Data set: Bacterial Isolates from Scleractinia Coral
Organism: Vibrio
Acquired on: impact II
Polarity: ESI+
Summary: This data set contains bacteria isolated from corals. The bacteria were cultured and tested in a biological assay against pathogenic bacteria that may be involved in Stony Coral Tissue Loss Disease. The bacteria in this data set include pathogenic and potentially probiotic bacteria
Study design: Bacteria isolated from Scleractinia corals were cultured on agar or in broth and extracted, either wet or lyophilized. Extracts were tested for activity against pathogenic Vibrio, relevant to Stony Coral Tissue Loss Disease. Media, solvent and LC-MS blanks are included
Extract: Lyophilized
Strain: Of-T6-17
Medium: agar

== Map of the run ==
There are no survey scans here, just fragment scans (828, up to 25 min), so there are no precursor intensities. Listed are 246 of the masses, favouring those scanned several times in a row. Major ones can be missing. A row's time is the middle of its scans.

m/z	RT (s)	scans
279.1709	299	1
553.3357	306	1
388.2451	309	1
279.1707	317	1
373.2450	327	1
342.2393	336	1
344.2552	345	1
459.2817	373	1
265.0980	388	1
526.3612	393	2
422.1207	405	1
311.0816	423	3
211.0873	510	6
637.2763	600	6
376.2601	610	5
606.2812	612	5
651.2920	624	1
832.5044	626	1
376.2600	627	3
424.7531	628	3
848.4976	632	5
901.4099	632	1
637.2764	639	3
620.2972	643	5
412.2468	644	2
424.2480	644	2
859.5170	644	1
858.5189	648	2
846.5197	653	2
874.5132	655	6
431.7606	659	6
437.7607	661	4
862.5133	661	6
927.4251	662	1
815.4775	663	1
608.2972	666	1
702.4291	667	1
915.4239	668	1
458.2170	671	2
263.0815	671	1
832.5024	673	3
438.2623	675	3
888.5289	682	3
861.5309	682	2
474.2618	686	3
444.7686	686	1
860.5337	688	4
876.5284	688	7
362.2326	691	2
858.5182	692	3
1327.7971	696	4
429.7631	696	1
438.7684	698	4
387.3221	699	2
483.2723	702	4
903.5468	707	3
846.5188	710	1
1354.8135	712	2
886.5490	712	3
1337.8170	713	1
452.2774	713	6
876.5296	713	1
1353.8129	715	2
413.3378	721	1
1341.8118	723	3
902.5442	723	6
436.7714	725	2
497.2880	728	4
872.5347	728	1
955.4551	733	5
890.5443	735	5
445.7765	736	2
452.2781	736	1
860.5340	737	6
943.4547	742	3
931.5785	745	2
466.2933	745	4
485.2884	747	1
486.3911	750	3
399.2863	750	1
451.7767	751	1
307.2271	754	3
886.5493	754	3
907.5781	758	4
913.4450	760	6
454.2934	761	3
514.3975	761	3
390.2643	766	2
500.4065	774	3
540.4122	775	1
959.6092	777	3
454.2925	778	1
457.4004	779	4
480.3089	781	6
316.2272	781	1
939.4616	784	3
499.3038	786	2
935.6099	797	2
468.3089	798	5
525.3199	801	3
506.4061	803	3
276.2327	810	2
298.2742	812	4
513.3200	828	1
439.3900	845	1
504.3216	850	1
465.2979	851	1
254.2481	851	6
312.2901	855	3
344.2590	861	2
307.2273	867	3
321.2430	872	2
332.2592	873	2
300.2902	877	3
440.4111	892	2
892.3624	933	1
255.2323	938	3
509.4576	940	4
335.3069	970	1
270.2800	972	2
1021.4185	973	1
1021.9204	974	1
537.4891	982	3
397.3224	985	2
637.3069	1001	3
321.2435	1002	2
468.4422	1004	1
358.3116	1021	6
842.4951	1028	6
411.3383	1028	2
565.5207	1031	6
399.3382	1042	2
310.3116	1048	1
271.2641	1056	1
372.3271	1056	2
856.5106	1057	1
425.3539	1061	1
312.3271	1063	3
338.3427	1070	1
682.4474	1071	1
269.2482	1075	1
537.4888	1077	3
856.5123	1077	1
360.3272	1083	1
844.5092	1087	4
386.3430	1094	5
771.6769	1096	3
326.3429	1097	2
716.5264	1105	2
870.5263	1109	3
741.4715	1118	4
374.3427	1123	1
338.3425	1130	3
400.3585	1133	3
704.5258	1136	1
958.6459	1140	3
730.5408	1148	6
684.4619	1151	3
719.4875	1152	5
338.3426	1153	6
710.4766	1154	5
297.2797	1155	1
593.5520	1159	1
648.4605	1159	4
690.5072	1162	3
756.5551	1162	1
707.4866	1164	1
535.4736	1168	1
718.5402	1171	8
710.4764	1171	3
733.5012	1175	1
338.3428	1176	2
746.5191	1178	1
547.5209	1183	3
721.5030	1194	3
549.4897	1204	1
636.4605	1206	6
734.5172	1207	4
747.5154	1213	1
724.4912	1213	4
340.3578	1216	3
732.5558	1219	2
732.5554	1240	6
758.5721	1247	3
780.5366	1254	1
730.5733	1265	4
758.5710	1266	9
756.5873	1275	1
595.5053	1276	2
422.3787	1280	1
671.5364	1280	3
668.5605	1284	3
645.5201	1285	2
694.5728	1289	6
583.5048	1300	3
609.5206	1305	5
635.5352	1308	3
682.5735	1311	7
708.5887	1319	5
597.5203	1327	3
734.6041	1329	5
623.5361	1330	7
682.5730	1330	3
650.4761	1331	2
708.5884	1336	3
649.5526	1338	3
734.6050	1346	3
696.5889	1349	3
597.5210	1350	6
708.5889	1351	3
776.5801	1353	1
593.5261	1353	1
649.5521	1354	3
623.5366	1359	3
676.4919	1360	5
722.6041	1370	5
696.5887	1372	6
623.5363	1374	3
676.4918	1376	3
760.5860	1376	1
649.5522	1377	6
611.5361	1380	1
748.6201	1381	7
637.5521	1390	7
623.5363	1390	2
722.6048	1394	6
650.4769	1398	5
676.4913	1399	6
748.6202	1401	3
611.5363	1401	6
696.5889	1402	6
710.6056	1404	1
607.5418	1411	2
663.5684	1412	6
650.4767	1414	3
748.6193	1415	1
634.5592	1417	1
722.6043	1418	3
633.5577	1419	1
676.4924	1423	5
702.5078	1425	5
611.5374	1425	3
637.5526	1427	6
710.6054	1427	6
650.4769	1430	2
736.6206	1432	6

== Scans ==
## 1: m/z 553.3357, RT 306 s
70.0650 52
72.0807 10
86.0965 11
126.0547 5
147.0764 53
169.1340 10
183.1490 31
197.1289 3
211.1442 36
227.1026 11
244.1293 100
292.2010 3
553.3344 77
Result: [M+H]+ of C26H44N6O7; a weak lead is CC(C)CC(N)C(=O)N1CCCC1C(=O)NC(C(=O)N1CCCC1C(=O)NC(CCC(N)=O)C(=O)O)C(C)C or something close to it. Confidence 0.55.
Fragment ions:
  70.0650: C4H8N+
  72.0807: C4H10N+
  86.0965: C5H12N+
  126.0547: C6H8NO2+
  147.0764: C5H11N2O3+
  169.1340: C9H17N2O+
  183.1490: C10H19N2O+
  211.1442: C11H19N2O2+
  227.1026: C10H15N2O4+
  244.1293: C10H18N3O4+
  553.3344: C26H45N6O7+ precursor

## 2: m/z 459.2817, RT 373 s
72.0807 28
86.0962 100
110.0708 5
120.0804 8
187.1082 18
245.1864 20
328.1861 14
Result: [M+H]+ of C21H38N4O7; a weak lead is CCC(C)C(N)C(=O)NC(CC(C)C)C(=O)NC(CC(=O)O)C(=O)NC(C(=O)O)C(C)C or something close to it. Confidence 0.52. Likely class: Polypeptides.
Fragment ions:
  72.0807: C4H10N+
  86.0962: C5H12N+
  110.0708: C5H8N3+
  120.0804: C8H10N+
  187.1082: C8H15N2O3+
  245.1864: C12H25N2O3+
  328.1861: C15H26N3O5+

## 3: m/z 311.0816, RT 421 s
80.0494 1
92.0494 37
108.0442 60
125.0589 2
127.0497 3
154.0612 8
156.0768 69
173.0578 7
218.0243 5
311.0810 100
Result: Putatively Sulfadimethoxine (C12H14N4O4S, [M+H]+): COc1cc(NS(=O)(=O)c2ccc(N)cc2)nc(OC)n1. Class: Benzene and substituted derivatives.
Fragment ions:
  80.0494: C5H6N+
  92.0494: C6H6N+ (piece *c1ccc(N)cc1)
  108.0442: C6H6NO+
  125.0589: C7H9O2+
  127.0497: C5H7N2O2+
  154.0612: C6H8N3O2+ (piece *Nc1cc(OC)nc(OC)n1)
  156.0768: C6H10N3O2+ (piece *Nc1cc(OC)nc(OC)n1)
  311.0810: C12H15N4O4S+ precursor

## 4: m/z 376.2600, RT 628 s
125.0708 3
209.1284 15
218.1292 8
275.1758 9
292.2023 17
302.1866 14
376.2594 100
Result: Tentatively CC(C)(C)C(=O)Nc1cc(NC(=O)C(C)(C)C)cc(NC(=O)C(C)(C)C)c1 (C21H33N3O3, [M+H]+). Confidence 0.68. Likely class: Benzene and substituted derivatives.
Ranked candidates for C21H33N3O3 [M+H]+:
  CC(C)(C)C(=O)Nc1cc(NC(=O)C(C)(C)C)cc(NC(=O)C(C)(C)C)c1 (0.68)
  other (0.32)
Fragment ions:
  125.0708: C6H9N2O+
  209.1284: C11H17N2O2+
  218.1292: C12H16N3O+
  275.1758: C16H23N2O2+
  292.2023: C16H26N3O2+ loss of C5H8O
  302.1866: C17H24N3O2+ loss of C4H10O
  376.2594: C21H34N3O3+ precursor

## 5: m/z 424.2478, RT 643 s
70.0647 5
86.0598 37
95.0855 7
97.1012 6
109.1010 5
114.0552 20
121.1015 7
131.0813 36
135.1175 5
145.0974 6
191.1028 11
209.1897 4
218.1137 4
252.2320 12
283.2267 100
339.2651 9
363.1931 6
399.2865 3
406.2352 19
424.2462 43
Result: lysophosphatidylethanolamine; LPE 14:1; C19H38NO7P; [M+H]+.
Fragment ions:
  70.0647: C4H8N+
  86.0598: C4H8NO+
  95.0855: C7H11+
  97.1012: C7H13+
  109.1010: C8H13+
  114.0552: C5H8NO2+
  121.1015: C9H13+
  135.1175: C10H15+
  209.1897: C14H25O+
  252.2320: C16H30NO+
  283.2267: C17H31O3+
  363.1931: C17H32O6P+ loss of C2H7NO
  406.2352: C19H37NO6P+ loss of H2O
  424.2462: C19H39NO7P+ precursor

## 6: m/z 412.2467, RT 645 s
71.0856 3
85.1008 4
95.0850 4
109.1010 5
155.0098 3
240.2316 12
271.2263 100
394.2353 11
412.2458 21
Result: LPE 13:0, C18H38NO7P, [M+H]+; lysophosphatidylethanolamine by its class-specific fragments.
Fragment ions:
  85.1008: C6H13+
  109.1010: C8H13+
  240.2316: C15H30NO+
  271.2263: C16H31O3+
  394.2353: C18H37NO6P+ loss of H2O
  412.2458: C18H39NO7P+ precursor

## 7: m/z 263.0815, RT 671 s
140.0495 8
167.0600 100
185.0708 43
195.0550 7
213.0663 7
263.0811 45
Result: Tentatively furan-2-yl(9H-pyrido[3,4-b]indol-1-yl)methanone, O=C(c1ccco1)c1nccc2c1[nH]c1ccccc12 (C16H10N2O2, [M+H]+). Confidence 0.66.
Ranked candidates for C16H10N2O2 [M+H]+:
  furan-2-yl(9H-pyrido[3,4-b]indol-1-yl)methanone, O=C(c1ccco1)c1nccc2c1[nH]c1ccccc12 (0.66)
  furan-2-yl(pyrrolo[1,2-a]quinoxalin-4-yl)methanone, O=C(c1ccco1)c1nc2ccccc2n2cccc12 (0.03)
  other (0.31)
Fragment ions:
  140.0495: C10H6N+
  167.0600: C11H7N2+ loss of C5H4O2
  195.0550: C12H7N2O+ loss of C4H4O
  213.0663: C12H9N2O2+ loss of C4H2
  263.0811: C16H11N2O2+ precursor

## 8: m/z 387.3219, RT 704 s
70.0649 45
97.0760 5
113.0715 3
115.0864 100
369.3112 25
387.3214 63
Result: [M+H]+ of C21H42N2O4; a weak lead is 3-hydroxyhexadecanoyl ornithine, CCCCCCCCCCCCCC(O)CC(=O)NC(CCCN)C(=O)O or something close to it. Confidence 0.55. Likely class: Carboxylic acids and derivatives.
Fragment ions:
  70.0649: C4H8N+
  97.0760: C5H9N2+
  115.0864: C5H11N2O+
  369.3112: C21H41N2O3+ loss of H2O
  387.3214: C21H43N2O4+ precursor

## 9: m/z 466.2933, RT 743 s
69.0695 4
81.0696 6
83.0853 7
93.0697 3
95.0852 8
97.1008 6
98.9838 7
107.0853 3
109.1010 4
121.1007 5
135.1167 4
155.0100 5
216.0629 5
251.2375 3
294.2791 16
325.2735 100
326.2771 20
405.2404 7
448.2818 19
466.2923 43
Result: Level 3: LPE 17:1 | C22H44NO7P | [M+H]+.
Fragment ions:
  81.0696: C6H9+
  83.0853: C6H11+
  95.0852: C7H11+
  97.1008: C7H13+
  98.9838: H4O4P+
  121.1007: C9H13+
  135.1167: C10H15+
  155.0100: C3H8O5P+
  216.0629: C5H15NO6P+
  294.2791: C19H36NO+
  325.2735: C20H37O3+
  405.2404: C20H38O6P+ loss of C2H7NO
  448.2818: C22H43NO6P+ loss of H2O
  466.2923: C22H45NO7P+ precursor

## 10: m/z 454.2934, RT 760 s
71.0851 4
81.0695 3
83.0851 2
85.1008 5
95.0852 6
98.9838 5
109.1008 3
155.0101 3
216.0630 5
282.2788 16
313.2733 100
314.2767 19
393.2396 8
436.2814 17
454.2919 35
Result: Fragments are those of a lysophosphatidylethanolamine. Mass fits LPE 16:0, C21H44NO7P, as [M+H]+.
Fragment ions:
  85.1008: C6H13+
  95.0852: C7H11+
  98.9838: H4O4P+
  216.0630: C5H15NO6P+
  282.2788: C18H36NO+
  313.2733: C19H37O3+
  393.2396: C19H38O6P+ loss of C2H7NO
  436.2814: C21H43NO6P+ loss of H2O
  454.2919: C21H45NO7P+ precursor

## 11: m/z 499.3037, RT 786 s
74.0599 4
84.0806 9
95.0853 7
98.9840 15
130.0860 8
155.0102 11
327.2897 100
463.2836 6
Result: A weak lead: LPG 17:0, C23H47O9P, [M+H]+. Confidence 0.93.
Fragment ions:
  95.0853: C7H11+
  98.9840: H4O4P+
  155.0102: C3H8O5P+
  327.2897: C20H39O3+
  463.2836: C23H44O7P+ loss of 2 H2O

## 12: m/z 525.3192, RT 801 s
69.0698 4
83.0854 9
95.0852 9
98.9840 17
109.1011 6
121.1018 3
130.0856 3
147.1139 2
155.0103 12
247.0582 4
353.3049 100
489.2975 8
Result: A weak lead: LPG 19:1, C25H49O9P, [M+H]+. Confidence 0.62.
Fragment ions:
  83.0854: C6H11+
  95.0852: C7H11+
  98.9840: H4O4P+
  109.1011: C8H13+
  155.0103: C3H8O5P+
  247.0582: C6H16O8P+
  353.3049: C22H41O3+
  489.2975: C25H46O7P+ loss of 2 H2O

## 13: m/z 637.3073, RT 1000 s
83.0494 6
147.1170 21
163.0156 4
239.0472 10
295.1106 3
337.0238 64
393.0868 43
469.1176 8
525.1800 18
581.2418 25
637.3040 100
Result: Tentatively CC(C)(C)c1ccc(OP2(=O)OCC3(CO2)COP(=O)(Oc2ccc(C(C)(C)C)cc2C(C)(C)C)OC3)c(C(C)(C)C)c1 (C33H50O8P2, [M+H]+). Confidence 0.64. Likely class: Organic phosphoric acids and derivatives.
Ranked candidates for C33H50O8P2 [M+H]+:
  CC(C)(C)c1ccc(OP2(=O)OCC3(CO2)COP(=O)(Oc2ccc(C(C)(C)C)cc2C(C)(C)C)OC3)c(C(C)(C)C)c1 (0.64)
  other (0.36)
Fragment ions:
  83.0494: C5H7O+
  147.1170: C11H15+
  163.0156: C5H8O4P+
  239.0472: C11H12O4P+
  295.1106: C22H15O+
  337.0238: C11H15O8P2+
  393.0868: C15H23O8P2+
  469.1176: C21H27O8P2+
  525.1800: C25H35O8P2+
  581.2418: C29H43O8P2+ loss of C4H8
  637.3040: C33H51O8P2+ precursor

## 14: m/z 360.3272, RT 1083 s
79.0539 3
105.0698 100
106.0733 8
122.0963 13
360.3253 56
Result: Likely C16 0 N-Acyl 2-phenylethylamine, CCCCCCCCCCCCCCCC(=O)NCCc1ccccc1 or a close isomer (C24H41NO, [M+H]+). Confidence 0.80. Likely class: Fatty Acyls.
Fragment ions:
  105.0698: C8H9+
  122.0963: C8H12N+
  360.3253: C24H42NO+ precursor

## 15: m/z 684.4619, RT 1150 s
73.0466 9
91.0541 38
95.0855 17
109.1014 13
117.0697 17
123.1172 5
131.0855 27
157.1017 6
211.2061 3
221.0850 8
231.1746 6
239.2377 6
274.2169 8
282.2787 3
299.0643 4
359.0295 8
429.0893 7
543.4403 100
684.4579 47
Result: PE 32:4, C37H66NO8P, [M+H]+; phosphatidylethanolamine by its class-specific fragments.
Fragment ions:
  91.0541: C7H7+
  95.0855: C7H11+
  109.1014: C8H13+
  117.0697: C9H9+
  123.1172: C9H15+
  131.0855: C10H11+
  157.1017: C12H13+
  231.1746: C16H23O+
  239.2377: C16H31O+
  274.2169: C18H28NO+
  543.4403: C35H59O4+
  684.4579: C37H67NO8P+ precursor

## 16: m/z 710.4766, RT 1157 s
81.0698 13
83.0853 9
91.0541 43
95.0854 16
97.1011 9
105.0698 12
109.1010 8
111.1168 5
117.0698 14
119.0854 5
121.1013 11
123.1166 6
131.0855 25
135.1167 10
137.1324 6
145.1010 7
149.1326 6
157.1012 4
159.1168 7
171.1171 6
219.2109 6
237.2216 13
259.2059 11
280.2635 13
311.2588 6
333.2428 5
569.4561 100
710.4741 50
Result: Level 3: PE 34:5 | C39H68NO8P | [M+H]+.
Fragment ions:
  81.0698: C6H9+
  83.0853: C6H11+
  91.0541: C7H7+
  95.0854: C7H11+
  97.1011: C7H13+
  105.0698: C8H9+
  109.1010: C8H13+
  111.1168: C8H15+
  117.0698: C9H9+
  119.0854: C9H11+
  121.1013: C9H13+
  123.1166: C9H15+
  131.0855: C10H11+
  135.1167: C10H15+
  137.1324: C10H17+
  145.1010: C11H13+
  149.1326: C11H17+
  157.1012: C12H13+
  159.1168: C12H15+
  171.1171: C13H15+
  219.2109: C16H27+
  237.2216: C16H29O+
  259.2059: C18H27O+
  280.2635: C18H34NO+
  311.2588: C19H35O3+
  333.2428: C21H33O3+
  569.4561: C37H61O4+
  710.4741: C39H69NO8P+ precursor

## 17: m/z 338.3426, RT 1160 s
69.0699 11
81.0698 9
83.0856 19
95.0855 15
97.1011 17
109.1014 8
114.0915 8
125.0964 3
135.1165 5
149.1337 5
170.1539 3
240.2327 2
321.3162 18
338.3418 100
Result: Tentative: FA 22:1 amide (C22H43NO, [M+H]+). Class: fatty acid amide.
Fragment ions:
  69.0699: C5H9+
  81.0698: C6H9+
  83.0856: C6H11+
  95.0855: C7H11+
  97.1011: C7H13+
  109.1014: C8H13+
  114.0915: C6H12NO+
  135.1165: C10H15+
  321.3162: C22H41O+ loss of NH3
  338.3418: C22H44NO+ precursor

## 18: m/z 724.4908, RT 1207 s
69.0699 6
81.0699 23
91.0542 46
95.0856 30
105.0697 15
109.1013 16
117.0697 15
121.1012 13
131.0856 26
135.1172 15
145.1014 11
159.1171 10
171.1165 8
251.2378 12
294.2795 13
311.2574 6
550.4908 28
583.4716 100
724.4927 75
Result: [M+H]+ of PE 35:5, C40H70NO8P (rule-based lipid annotation). Sum composition; the individual chains are not resolved.
Fragment ions:
  69.0699: C5H9+
  81.0699: C6H9+
  91.0542: C7H7+
  95.0856: C7H11+
  105.0697: C8H9+
  109.1013: C8H13+
  117.0697: C9H9+
  121.1012: C9H13+
  131.0856: C10H11+
  135.1172: C10H15+
  145.1014: C11H13+
  159.1171: C12H15+
  171.1165: C13H15+
  251.2378: C17H31O+
  294.2795: C19H36NO+
  311.2574: C19H35O3+
  583.4716: C38H63O4+
  724.4927: C40H71NO8P+ precursor

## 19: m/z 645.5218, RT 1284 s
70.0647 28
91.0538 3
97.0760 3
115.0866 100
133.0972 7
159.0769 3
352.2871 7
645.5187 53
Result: [M+H]+ of C39H68N2O5; a weak lead is CCC=CCC=CCC=CCC=CCCCCC(=O)OC(CCCCCCCC)CCCCCCC(=O)NC(CCCN)C(=O)O or something close to it. Confidence 0.53. Likely class: Carboxylic acids and derivatives.
Ranked candidates for C39H68N2O5 [M+H]+:
  CCC=CCC=CCC=CCC=CCCCCC(=O)OC(CCCCCCCC)CCCCCCC(=O)NC(CCCN)C(=O)O (0.34)
  CCC=CCC=CCC=CCC=CCCCCCCC(=O)OC(CCCCCC)CCCCCCC(=O)NC(CCCN)C(=O)O (0.04)
  CCC=CCC=CCC=CCC=CCCC(=O)OC(CCCCCCCCC)CCCCCCCC(=O)NC(CCCN)C(=O)O (0.04)
  other (0.58)
Fragment ions:
  70.0647: C4H8N+
  115.0866: C5H11N2O+
  133.0972: C5H13N2O2+
  645.5187: C39H69N2O5+ precursor

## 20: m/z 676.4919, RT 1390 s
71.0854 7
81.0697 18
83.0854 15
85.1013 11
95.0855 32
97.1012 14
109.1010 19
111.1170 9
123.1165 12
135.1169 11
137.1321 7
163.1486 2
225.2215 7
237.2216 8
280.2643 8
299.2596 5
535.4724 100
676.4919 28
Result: phosphatidylethanolamine; PE 31:1; C36H70NO8P; [M+H]+.
Fragment ions:
  71.0854: C5H11+
  81.0697: C6H9+
  83.0854: C6H11+
  85.1013: C6H13+
  95.0855: C7H11+
  97.1012: C7H13+
  109.1010: C8H13+
  111.1170: C8H15+
  123.1165: C9H15+
  135.1169: C10H15+
  137.1321: C10H17+
  225.2215: C15H29O+
  237.2216: C16H29O+
  280.2643: C18H34NO+
  535.4724: C34H63O4+
  676.4919: C36H71NO8P+ precursor

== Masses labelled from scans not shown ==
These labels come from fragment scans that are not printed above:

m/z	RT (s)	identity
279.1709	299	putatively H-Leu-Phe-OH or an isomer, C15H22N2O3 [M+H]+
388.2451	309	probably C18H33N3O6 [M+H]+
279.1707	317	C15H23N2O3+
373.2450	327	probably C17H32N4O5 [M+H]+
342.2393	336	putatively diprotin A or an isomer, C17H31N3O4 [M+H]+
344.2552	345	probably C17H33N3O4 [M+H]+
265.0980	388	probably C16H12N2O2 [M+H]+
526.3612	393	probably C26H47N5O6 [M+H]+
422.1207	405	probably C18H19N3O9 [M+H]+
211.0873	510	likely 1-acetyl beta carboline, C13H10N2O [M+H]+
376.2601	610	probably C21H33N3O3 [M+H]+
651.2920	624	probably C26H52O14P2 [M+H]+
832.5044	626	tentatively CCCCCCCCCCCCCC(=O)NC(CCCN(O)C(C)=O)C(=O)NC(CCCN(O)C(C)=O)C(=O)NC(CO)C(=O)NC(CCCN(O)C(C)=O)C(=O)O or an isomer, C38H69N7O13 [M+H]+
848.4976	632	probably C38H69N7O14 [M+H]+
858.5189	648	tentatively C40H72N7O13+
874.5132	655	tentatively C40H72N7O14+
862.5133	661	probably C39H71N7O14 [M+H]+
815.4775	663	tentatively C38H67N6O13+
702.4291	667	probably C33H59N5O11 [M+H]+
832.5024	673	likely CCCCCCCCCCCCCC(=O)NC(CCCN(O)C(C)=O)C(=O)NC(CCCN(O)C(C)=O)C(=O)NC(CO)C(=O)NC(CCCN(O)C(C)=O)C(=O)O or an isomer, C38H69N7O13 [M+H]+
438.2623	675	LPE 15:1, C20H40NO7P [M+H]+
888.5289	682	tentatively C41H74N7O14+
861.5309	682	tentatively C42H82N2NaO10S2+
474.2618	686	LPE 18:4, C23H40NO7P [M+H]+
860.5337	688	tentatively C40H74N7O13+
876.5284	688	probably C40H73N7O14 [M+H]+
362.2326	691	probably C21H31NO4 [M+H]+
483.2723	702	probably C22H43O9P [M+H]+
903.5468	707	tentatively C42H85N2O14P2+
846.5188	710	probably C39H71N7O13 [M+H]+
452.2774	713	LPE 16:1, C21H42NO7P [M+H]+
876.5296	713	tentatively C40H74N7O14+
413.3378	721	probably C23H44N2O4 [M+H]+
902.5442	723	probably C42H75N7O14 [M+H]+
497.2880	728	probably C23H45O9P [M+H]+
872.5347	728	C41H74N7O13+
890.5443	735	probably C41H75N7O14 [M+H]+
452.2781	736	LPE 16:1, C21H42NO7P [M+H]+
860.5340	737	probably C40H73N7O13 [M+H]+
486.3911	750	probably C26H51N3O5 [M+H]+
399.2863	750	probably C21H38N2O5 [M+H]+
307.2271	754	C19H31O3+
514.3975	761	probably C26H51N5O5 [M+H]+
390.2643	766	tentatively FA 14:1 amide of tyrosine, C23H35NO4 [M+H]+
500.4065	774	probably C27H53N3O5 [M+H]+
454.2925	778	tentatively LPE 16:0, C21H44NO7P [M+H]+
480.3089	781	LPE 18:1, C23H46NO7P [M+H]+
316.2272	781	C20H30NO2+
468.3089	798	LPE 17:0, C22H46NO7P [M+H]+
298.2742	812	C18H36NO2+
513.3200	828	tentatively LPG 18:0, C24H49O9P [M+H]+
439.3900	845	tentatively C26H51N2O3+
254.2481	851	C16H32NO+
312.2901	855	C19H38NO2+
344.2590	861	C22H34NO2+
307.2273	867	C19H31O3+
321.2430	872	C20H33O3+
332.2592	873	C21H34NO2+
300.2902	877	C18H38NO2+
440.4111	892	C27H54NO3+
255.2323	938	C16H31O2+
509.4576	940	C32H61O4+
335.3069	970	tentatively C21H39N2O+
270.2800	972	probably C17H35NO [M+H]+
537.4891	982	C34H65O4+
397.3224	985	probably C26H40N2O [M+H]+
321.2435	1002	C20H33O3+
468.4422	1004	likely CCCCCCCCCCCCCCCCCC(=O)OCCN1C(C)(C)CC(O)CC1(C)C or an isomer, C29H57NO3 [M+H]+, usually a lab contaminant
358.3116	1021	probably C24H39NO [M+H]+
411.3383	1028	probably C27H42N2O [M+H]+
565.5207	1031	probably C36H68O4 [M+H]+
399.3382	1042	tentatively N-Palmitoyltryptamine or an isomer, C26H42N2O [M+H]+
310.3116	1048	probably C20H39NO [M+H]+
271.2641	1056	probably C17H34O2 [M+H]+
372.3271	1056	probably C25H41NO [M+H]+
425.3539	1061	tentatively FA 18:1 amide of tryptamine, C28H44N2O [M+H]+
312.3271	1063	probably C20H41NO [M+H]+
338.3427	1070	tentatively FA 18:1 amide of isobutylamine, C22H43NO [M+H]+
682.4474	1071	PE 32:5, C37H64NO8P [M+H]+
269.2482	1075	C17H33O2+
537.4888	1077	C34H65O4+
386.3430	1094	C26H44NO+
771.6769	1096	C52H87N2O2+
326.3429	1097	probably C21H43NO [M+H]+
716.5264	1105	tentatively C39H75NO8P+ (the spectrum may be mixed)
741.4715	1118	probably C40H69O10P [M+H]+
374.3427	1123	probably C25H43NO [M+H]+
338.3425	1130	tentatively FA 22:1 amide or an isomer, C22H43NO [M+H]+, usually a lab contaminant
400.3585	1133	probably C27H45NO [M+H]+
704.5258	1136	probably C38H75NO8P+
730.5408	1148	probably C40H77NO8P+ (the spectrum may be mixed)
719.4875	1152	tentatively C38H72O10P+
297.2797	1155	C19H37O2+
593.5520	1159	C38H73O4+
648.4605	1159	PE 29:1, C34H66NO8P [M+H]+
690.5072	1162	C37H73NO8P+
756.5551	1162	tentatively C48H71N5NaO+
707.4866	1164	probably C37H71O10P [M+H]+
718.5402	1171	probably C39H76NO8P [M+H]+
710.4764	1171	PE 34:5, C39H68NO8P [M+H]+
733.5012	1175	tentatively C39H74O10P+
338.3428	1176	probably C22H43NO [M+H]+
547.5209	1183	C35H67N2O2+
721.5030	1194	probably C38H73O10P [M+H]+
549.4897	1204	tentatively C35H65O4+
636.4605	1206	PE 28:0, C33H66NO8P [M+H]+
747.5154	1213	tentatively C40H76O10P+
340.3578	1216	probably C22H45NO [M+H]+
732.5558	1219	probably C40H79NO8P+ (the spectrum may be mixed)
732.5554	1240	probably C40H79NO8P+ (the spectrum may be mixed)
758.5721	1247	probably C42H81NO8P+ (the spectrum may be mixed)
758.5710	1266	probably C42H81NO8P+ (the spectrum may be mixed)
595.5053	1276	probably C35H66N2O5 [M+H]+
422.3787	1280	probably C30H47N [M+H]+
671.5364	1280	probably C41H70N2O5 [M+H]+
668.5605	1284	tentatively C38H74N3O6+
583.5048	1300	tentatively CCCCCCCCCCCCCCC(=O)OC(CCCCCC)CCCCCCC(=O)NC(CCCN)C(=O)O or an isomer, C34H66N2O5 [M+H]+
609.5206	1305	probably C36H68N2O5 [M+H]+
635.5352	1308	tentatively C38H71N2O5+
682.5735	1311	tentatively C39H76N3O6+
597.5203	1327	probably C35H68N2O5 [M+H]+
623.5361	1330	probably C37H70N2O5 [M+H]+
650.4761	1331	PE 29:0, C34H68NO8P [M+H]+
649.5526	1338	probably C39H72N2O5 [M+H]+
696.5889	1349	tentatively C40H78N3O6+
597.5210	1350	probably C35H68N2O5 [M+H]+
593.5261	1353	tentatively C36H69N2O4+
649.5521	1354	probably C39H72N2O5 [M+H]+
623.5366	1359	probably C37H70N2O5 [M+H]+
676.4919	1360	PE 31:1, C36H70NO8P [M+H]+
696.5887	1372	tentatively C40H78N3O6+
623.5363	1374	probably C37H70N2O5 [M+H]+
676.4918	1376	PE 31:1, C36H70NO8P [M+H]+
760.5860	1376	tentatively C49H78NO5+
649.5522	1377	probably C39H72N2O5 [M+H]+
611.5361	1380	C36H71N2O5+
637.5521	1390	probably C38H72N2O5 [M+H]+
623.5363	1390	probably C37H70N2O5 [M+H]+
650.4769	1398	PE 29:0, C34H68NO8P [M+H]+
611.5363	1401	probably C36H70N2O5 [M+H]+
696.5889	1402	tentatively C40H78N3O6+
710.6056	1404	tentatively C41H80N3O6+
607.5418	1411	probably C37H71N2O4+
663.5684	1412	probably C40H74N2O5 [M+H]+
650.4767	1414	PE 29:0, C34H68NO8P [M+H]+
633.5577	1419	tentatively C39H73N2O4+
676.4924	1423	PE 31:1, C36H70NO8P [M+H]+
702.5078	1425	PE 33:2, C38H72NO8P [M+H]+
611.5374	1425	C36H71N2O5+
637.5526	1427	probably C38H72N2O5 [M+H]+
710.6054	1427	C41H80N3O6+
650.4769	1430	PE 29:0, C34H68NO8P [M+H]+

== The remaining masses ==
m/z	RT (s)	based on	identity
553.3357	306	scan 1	tentatively CC(C)CC(N)C(=O)N1CCCC1C(=O)NC(C(=O)N1CCCC1C(=O)NC(CCC(N)=O)C(=O)O)C(C)C or an isomer, C26H44N6O7 [M+H]+
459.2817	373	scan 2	tentatively CCC(C)C(N)C(=O)NC(CC(C)C)C(=O)NC(CC(=O)O)C(=O)NC(C(=O)O)C(C)C or an isomer, C21H38N4O7 [M+H]+
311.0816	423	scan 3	putatively Sulfadimethoxine, C12H14N4O4S [M+H]+, often an added standard
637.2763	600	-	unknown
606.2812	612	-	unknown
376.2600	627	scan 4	tentatively CC(C)(C)C(=O)Nc1cc(NC(=O)C(C)(C)C)cc(NC(=O)C(C)(C)C)c1, C21H33N3O3 [M+H]+, usually a lab contaminant
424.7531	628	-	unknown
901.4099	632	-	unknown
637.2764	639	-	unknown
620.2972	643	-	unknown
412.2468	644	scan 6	LPE 13:0, C18H38NO7P [M+H]+
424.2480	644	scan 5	LPE 14:1, C19H38NO7P [M+H]+
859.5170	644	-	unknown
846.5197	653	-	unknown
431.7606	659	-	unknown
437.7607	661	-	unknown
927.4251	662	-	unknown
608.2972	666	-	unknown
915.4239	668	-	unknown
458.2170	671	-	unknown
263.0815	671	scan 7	tentatively furan-2-yl(9H-pyrido[3,4-b]indol-1-yl)methanone, C16H10N2O2 [M+H]+
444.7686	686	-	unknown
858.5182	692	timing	probably [M+H-H2O]+ of the molecule that gives 876.5284 (C40H73N7O14)
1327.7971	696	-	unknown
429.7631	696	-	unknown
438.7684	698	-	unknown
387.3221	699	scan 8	tentatively 3-hydroxyhexadecanoyl ornithine or an isomer, C21H42N2O4 [M+H]+
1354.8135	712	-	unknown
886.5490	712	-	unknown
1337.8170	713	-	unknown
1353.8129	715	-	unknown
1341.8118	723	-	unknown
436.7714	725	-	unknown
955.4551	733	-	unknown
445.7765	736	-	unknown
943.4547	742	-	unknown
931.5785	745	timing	probably [2M+H]+ of the molecule that gives 466.2933 (LPE 17:1)
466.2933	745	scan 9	LPE 17:1, C22H44NO7P [M+H]+
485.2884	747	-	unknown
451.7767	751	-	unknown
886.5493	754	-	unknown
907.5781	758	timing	probably [2M+H]+ of the molecule that gives 454.2934 (LPE 16:0)
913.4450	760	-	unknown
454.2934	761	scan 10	LPE 16:0, C21H44NO7P [M+H]+
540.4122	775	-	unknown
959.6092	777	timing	probably [2M+H]+ of the molecule that gives 480.3089 (LPE 18:1)
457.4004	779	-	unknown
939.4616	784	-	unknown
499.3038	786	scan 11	tentatively LPG 17:0, C23H47O9P [M+H]+
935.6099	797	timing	probably [2M+H]+ of the molecule that gives 468.3089 (LPE 17:0)
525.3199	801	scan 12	tentatively LPG 19:1, C25H49O9P [M+H]+
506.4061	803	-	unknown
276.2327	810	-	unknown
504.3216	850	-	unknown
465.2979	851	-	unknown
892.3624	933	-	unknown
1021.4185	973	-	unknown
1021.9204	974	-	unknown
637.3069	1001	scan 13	tentatively CC(C)(C)c1ccc(OP2(=O)OCC3(CO2)COP(=O)(Oc2ccc(C(C)(C)C)cc2C(C)(C)C)OC3)c(C(C)(C)C)c1, C33H50O8P2 [M+H]+, usually a lab contaminant
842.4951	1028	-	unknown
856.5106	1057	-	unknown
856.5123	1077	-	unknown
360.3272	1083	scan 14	likely C16 0 N-Acyl 2-phenylethylamine or an isomer, C24H41NO [M+H]+
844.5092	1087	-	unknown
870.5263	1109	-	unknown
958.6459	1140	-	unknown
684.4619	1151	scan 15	PE 32:4, C37H66NO8P [M+H]+
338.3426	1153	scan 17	tentatively FA 22:1 amide or an isomer, C22H43NO [M+H]+, usually a lab contaminant
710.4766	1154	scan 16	PE 34:5, C39H68NO8P [M+H]+
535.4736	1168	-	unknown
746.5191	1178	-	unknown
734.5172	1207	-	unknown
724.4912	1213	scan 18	PE 35:5, C40H70NO8P [M+H]+
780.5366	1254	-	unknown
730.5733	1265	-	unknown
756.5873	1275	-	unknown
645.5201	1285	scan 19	tentatively CCC=CCC=CCC=CCC=CCCCCC(=O)OC(CCCCCCCC)CCCCCCC(=O)NC(CCCN)C(=O)O or an isomer, C39H68N2O5 [M+H]+
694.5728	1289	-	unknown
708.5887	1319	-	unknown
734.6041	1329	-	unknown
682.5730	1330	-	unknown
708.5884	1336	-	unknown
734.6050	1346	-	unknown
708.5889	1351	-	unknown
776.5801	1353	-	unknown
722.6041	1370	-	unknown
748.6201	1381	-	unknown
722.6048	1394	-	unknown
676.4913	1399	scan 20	PE 31:1, C36H70NO8P [M+H]+
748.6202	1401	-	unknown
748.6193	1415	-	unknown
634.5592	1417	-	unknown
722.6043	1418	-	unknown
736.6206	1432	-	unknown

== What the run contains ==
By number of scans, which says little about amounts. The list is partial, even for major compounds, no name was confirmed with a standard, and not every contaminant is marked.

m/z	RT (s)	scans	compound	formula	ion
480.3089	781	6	LPE 18:1	C23H46NO7P	[M+H]+
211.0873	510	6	likely 1-acetyl beta carboline	C13H10N2O	[M+H]+
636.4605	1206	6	PE 28:0	C33H66NO8P	[M+H]+
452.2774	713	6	LPE 16:1	C21H42NO7P	[M+H]+
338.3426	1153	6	tentatively FA 22:1 amide or an isomer, usually a lab contaminant	C22H43NO	[M+H]+
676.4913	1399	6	PE 31:1	C36H70NO8P	[M+H]+
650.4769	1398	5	PE 29:0	C34H68NO8P	[M+H]+
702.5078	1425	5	PE 33:2	C38H72NO8P	[M+H]+
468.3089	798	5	LPE 17:0	C22H46NO7P	[M+H]+
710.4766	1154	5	PE 34:5	C39H68NO8P	[M+H]+
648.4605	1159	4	PE 29:1	C34H66NO8P	[M+H]+
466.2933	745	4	LPE 17:1	C22H44NO7P	[M+H]+
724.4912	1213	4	PE 35:5	C40H70NO8P	[M+H]+
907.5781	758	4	LPE 16:0	C21H44NO7P	probably [2M+H]+
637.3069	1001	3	tentatively CC(C)(C)c1ccc(OP2(=O)OCC3(CO2)COP(=O)(Oc2ccc(C(C)(C)C)cc2C(C)(C)C)OC3)c(C(C)(C)C)c1, usually a lab contaminant	C33H50O8P2	[M+H]+
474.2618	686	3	LPE 18:4	C23H40NO7P	[M+H]+
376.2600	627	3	tentatively CC(C)(C)C(=O)Nc1cc(NC(=O)C(C)(C)C)cc(NC(=O)C(C)(C)C)c1, usually a lab contaminant	C21H33N3O3	[M+H]+
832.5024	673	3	likely CCCCCCCCCCCCCC(=O)NC(CCCN(O)C(C)=O)C(=O)NC(CCCN(O)C(C)=O)C(=O)NC(CO)C(=O)NC(CCCN(O)C(C)=O)C(=O)O or an isomer	C38H69N7O13	[M+H]+
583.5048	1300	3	tentatively CCCCCCCCCCCCCCC(=O)OC(CCCCCC)CCCCCCC(=O)NC(CCCN)C(=O)O or an isomer	C34H66N2O5	[M+H]+
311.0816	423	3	putatively Sulfadimethoxine, often an added standard	C12H14N4O4S	[M+H]+
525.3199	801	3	tentatively LPG 19:1	C25H49O9P	[M+H]+
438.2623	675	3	LPE 15:1	C20H40NO7P	[M+H]+
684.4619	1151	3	PE 32:4	C37H66NO8P	[M+H]+
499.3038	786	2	tentatively LPG 17:0	C23H47O9P	[M+H]+
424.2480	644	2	LPE 14:1	C19H38NO7P	[M+H]+
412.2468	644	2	LPE 13:0	C18H38NO7P	[M+H]+
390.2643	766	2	tentatively FA 14:1 amide of tyrosine	C23H35NO4	[M+H]+
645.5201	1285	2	tentatively CCC=CCC=CCC=CCC=CCCCCC(=O)OC(CCCCCCCC)CCCCCCC(=O)NC(CCCN)C(=O)O or an isomer	C39H68N2O5	[M+H]+
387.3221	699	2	tentatively 3-hydroxyhexadecanoyl ornithine or an isomer	C21H42N2O4	[M+H]+
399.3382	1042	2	tentatively N-Palmitoyltryptamine or an isomer	C26H42N2O	[M+H]+
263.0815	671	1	tentatively furan-2-yl(9H-pyrido[3,4-b]indol-1-yl)methanone	C16H10N2O2	[M+H]+
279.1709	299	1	putatively H-Leu-Phe-OH or an isomer	C15H22N2O3	[M+H]+
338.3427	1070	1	tentatively FA 18:1 amide of isobutylamine	C22H43NO	[M+H]+
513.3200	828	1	tentatively LPG 18:0	C24H49O9P	[M+H]+
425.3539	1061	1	tentatively FA 18:1 amide of tryptamine	C28H44N2O	[M+H]+
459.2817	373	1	tentatively CCC(C)C(N)C(=O)NC(CC(C)C)C(=O)NC(CC(=O)O)C(=O)NC(C(=O)O)C(C)C or an isomer	C21H38N4O7	[M+H]+
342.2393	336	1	putatively diprotin A or an isomer	C17H31N3O4	[M+H]+
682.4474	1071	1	PE 32:5	C37H64NO8P	[M+H]+
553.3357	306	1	tentatively CC(C)CC(N)C(=O)N1CCCC1C(=O)NC(C(=O)N1CCCC1C(=O)NC(CCC(N)=O)C(=O)O)C(C)C or an isomer	C26H44N6O7	[M+H]+
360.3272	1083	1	likely C16 0 N-Acyl 2-phenylethylamine or an isomer	C24H41NO	[M+H]+
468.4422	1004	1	likely CCCCCCCCCCCCCCCCCC(=O)OCCN1C(C)(C)CC(O)CC1(C)C or an isomer, usually a lab contaminant	C29H57NO3	[M+H]+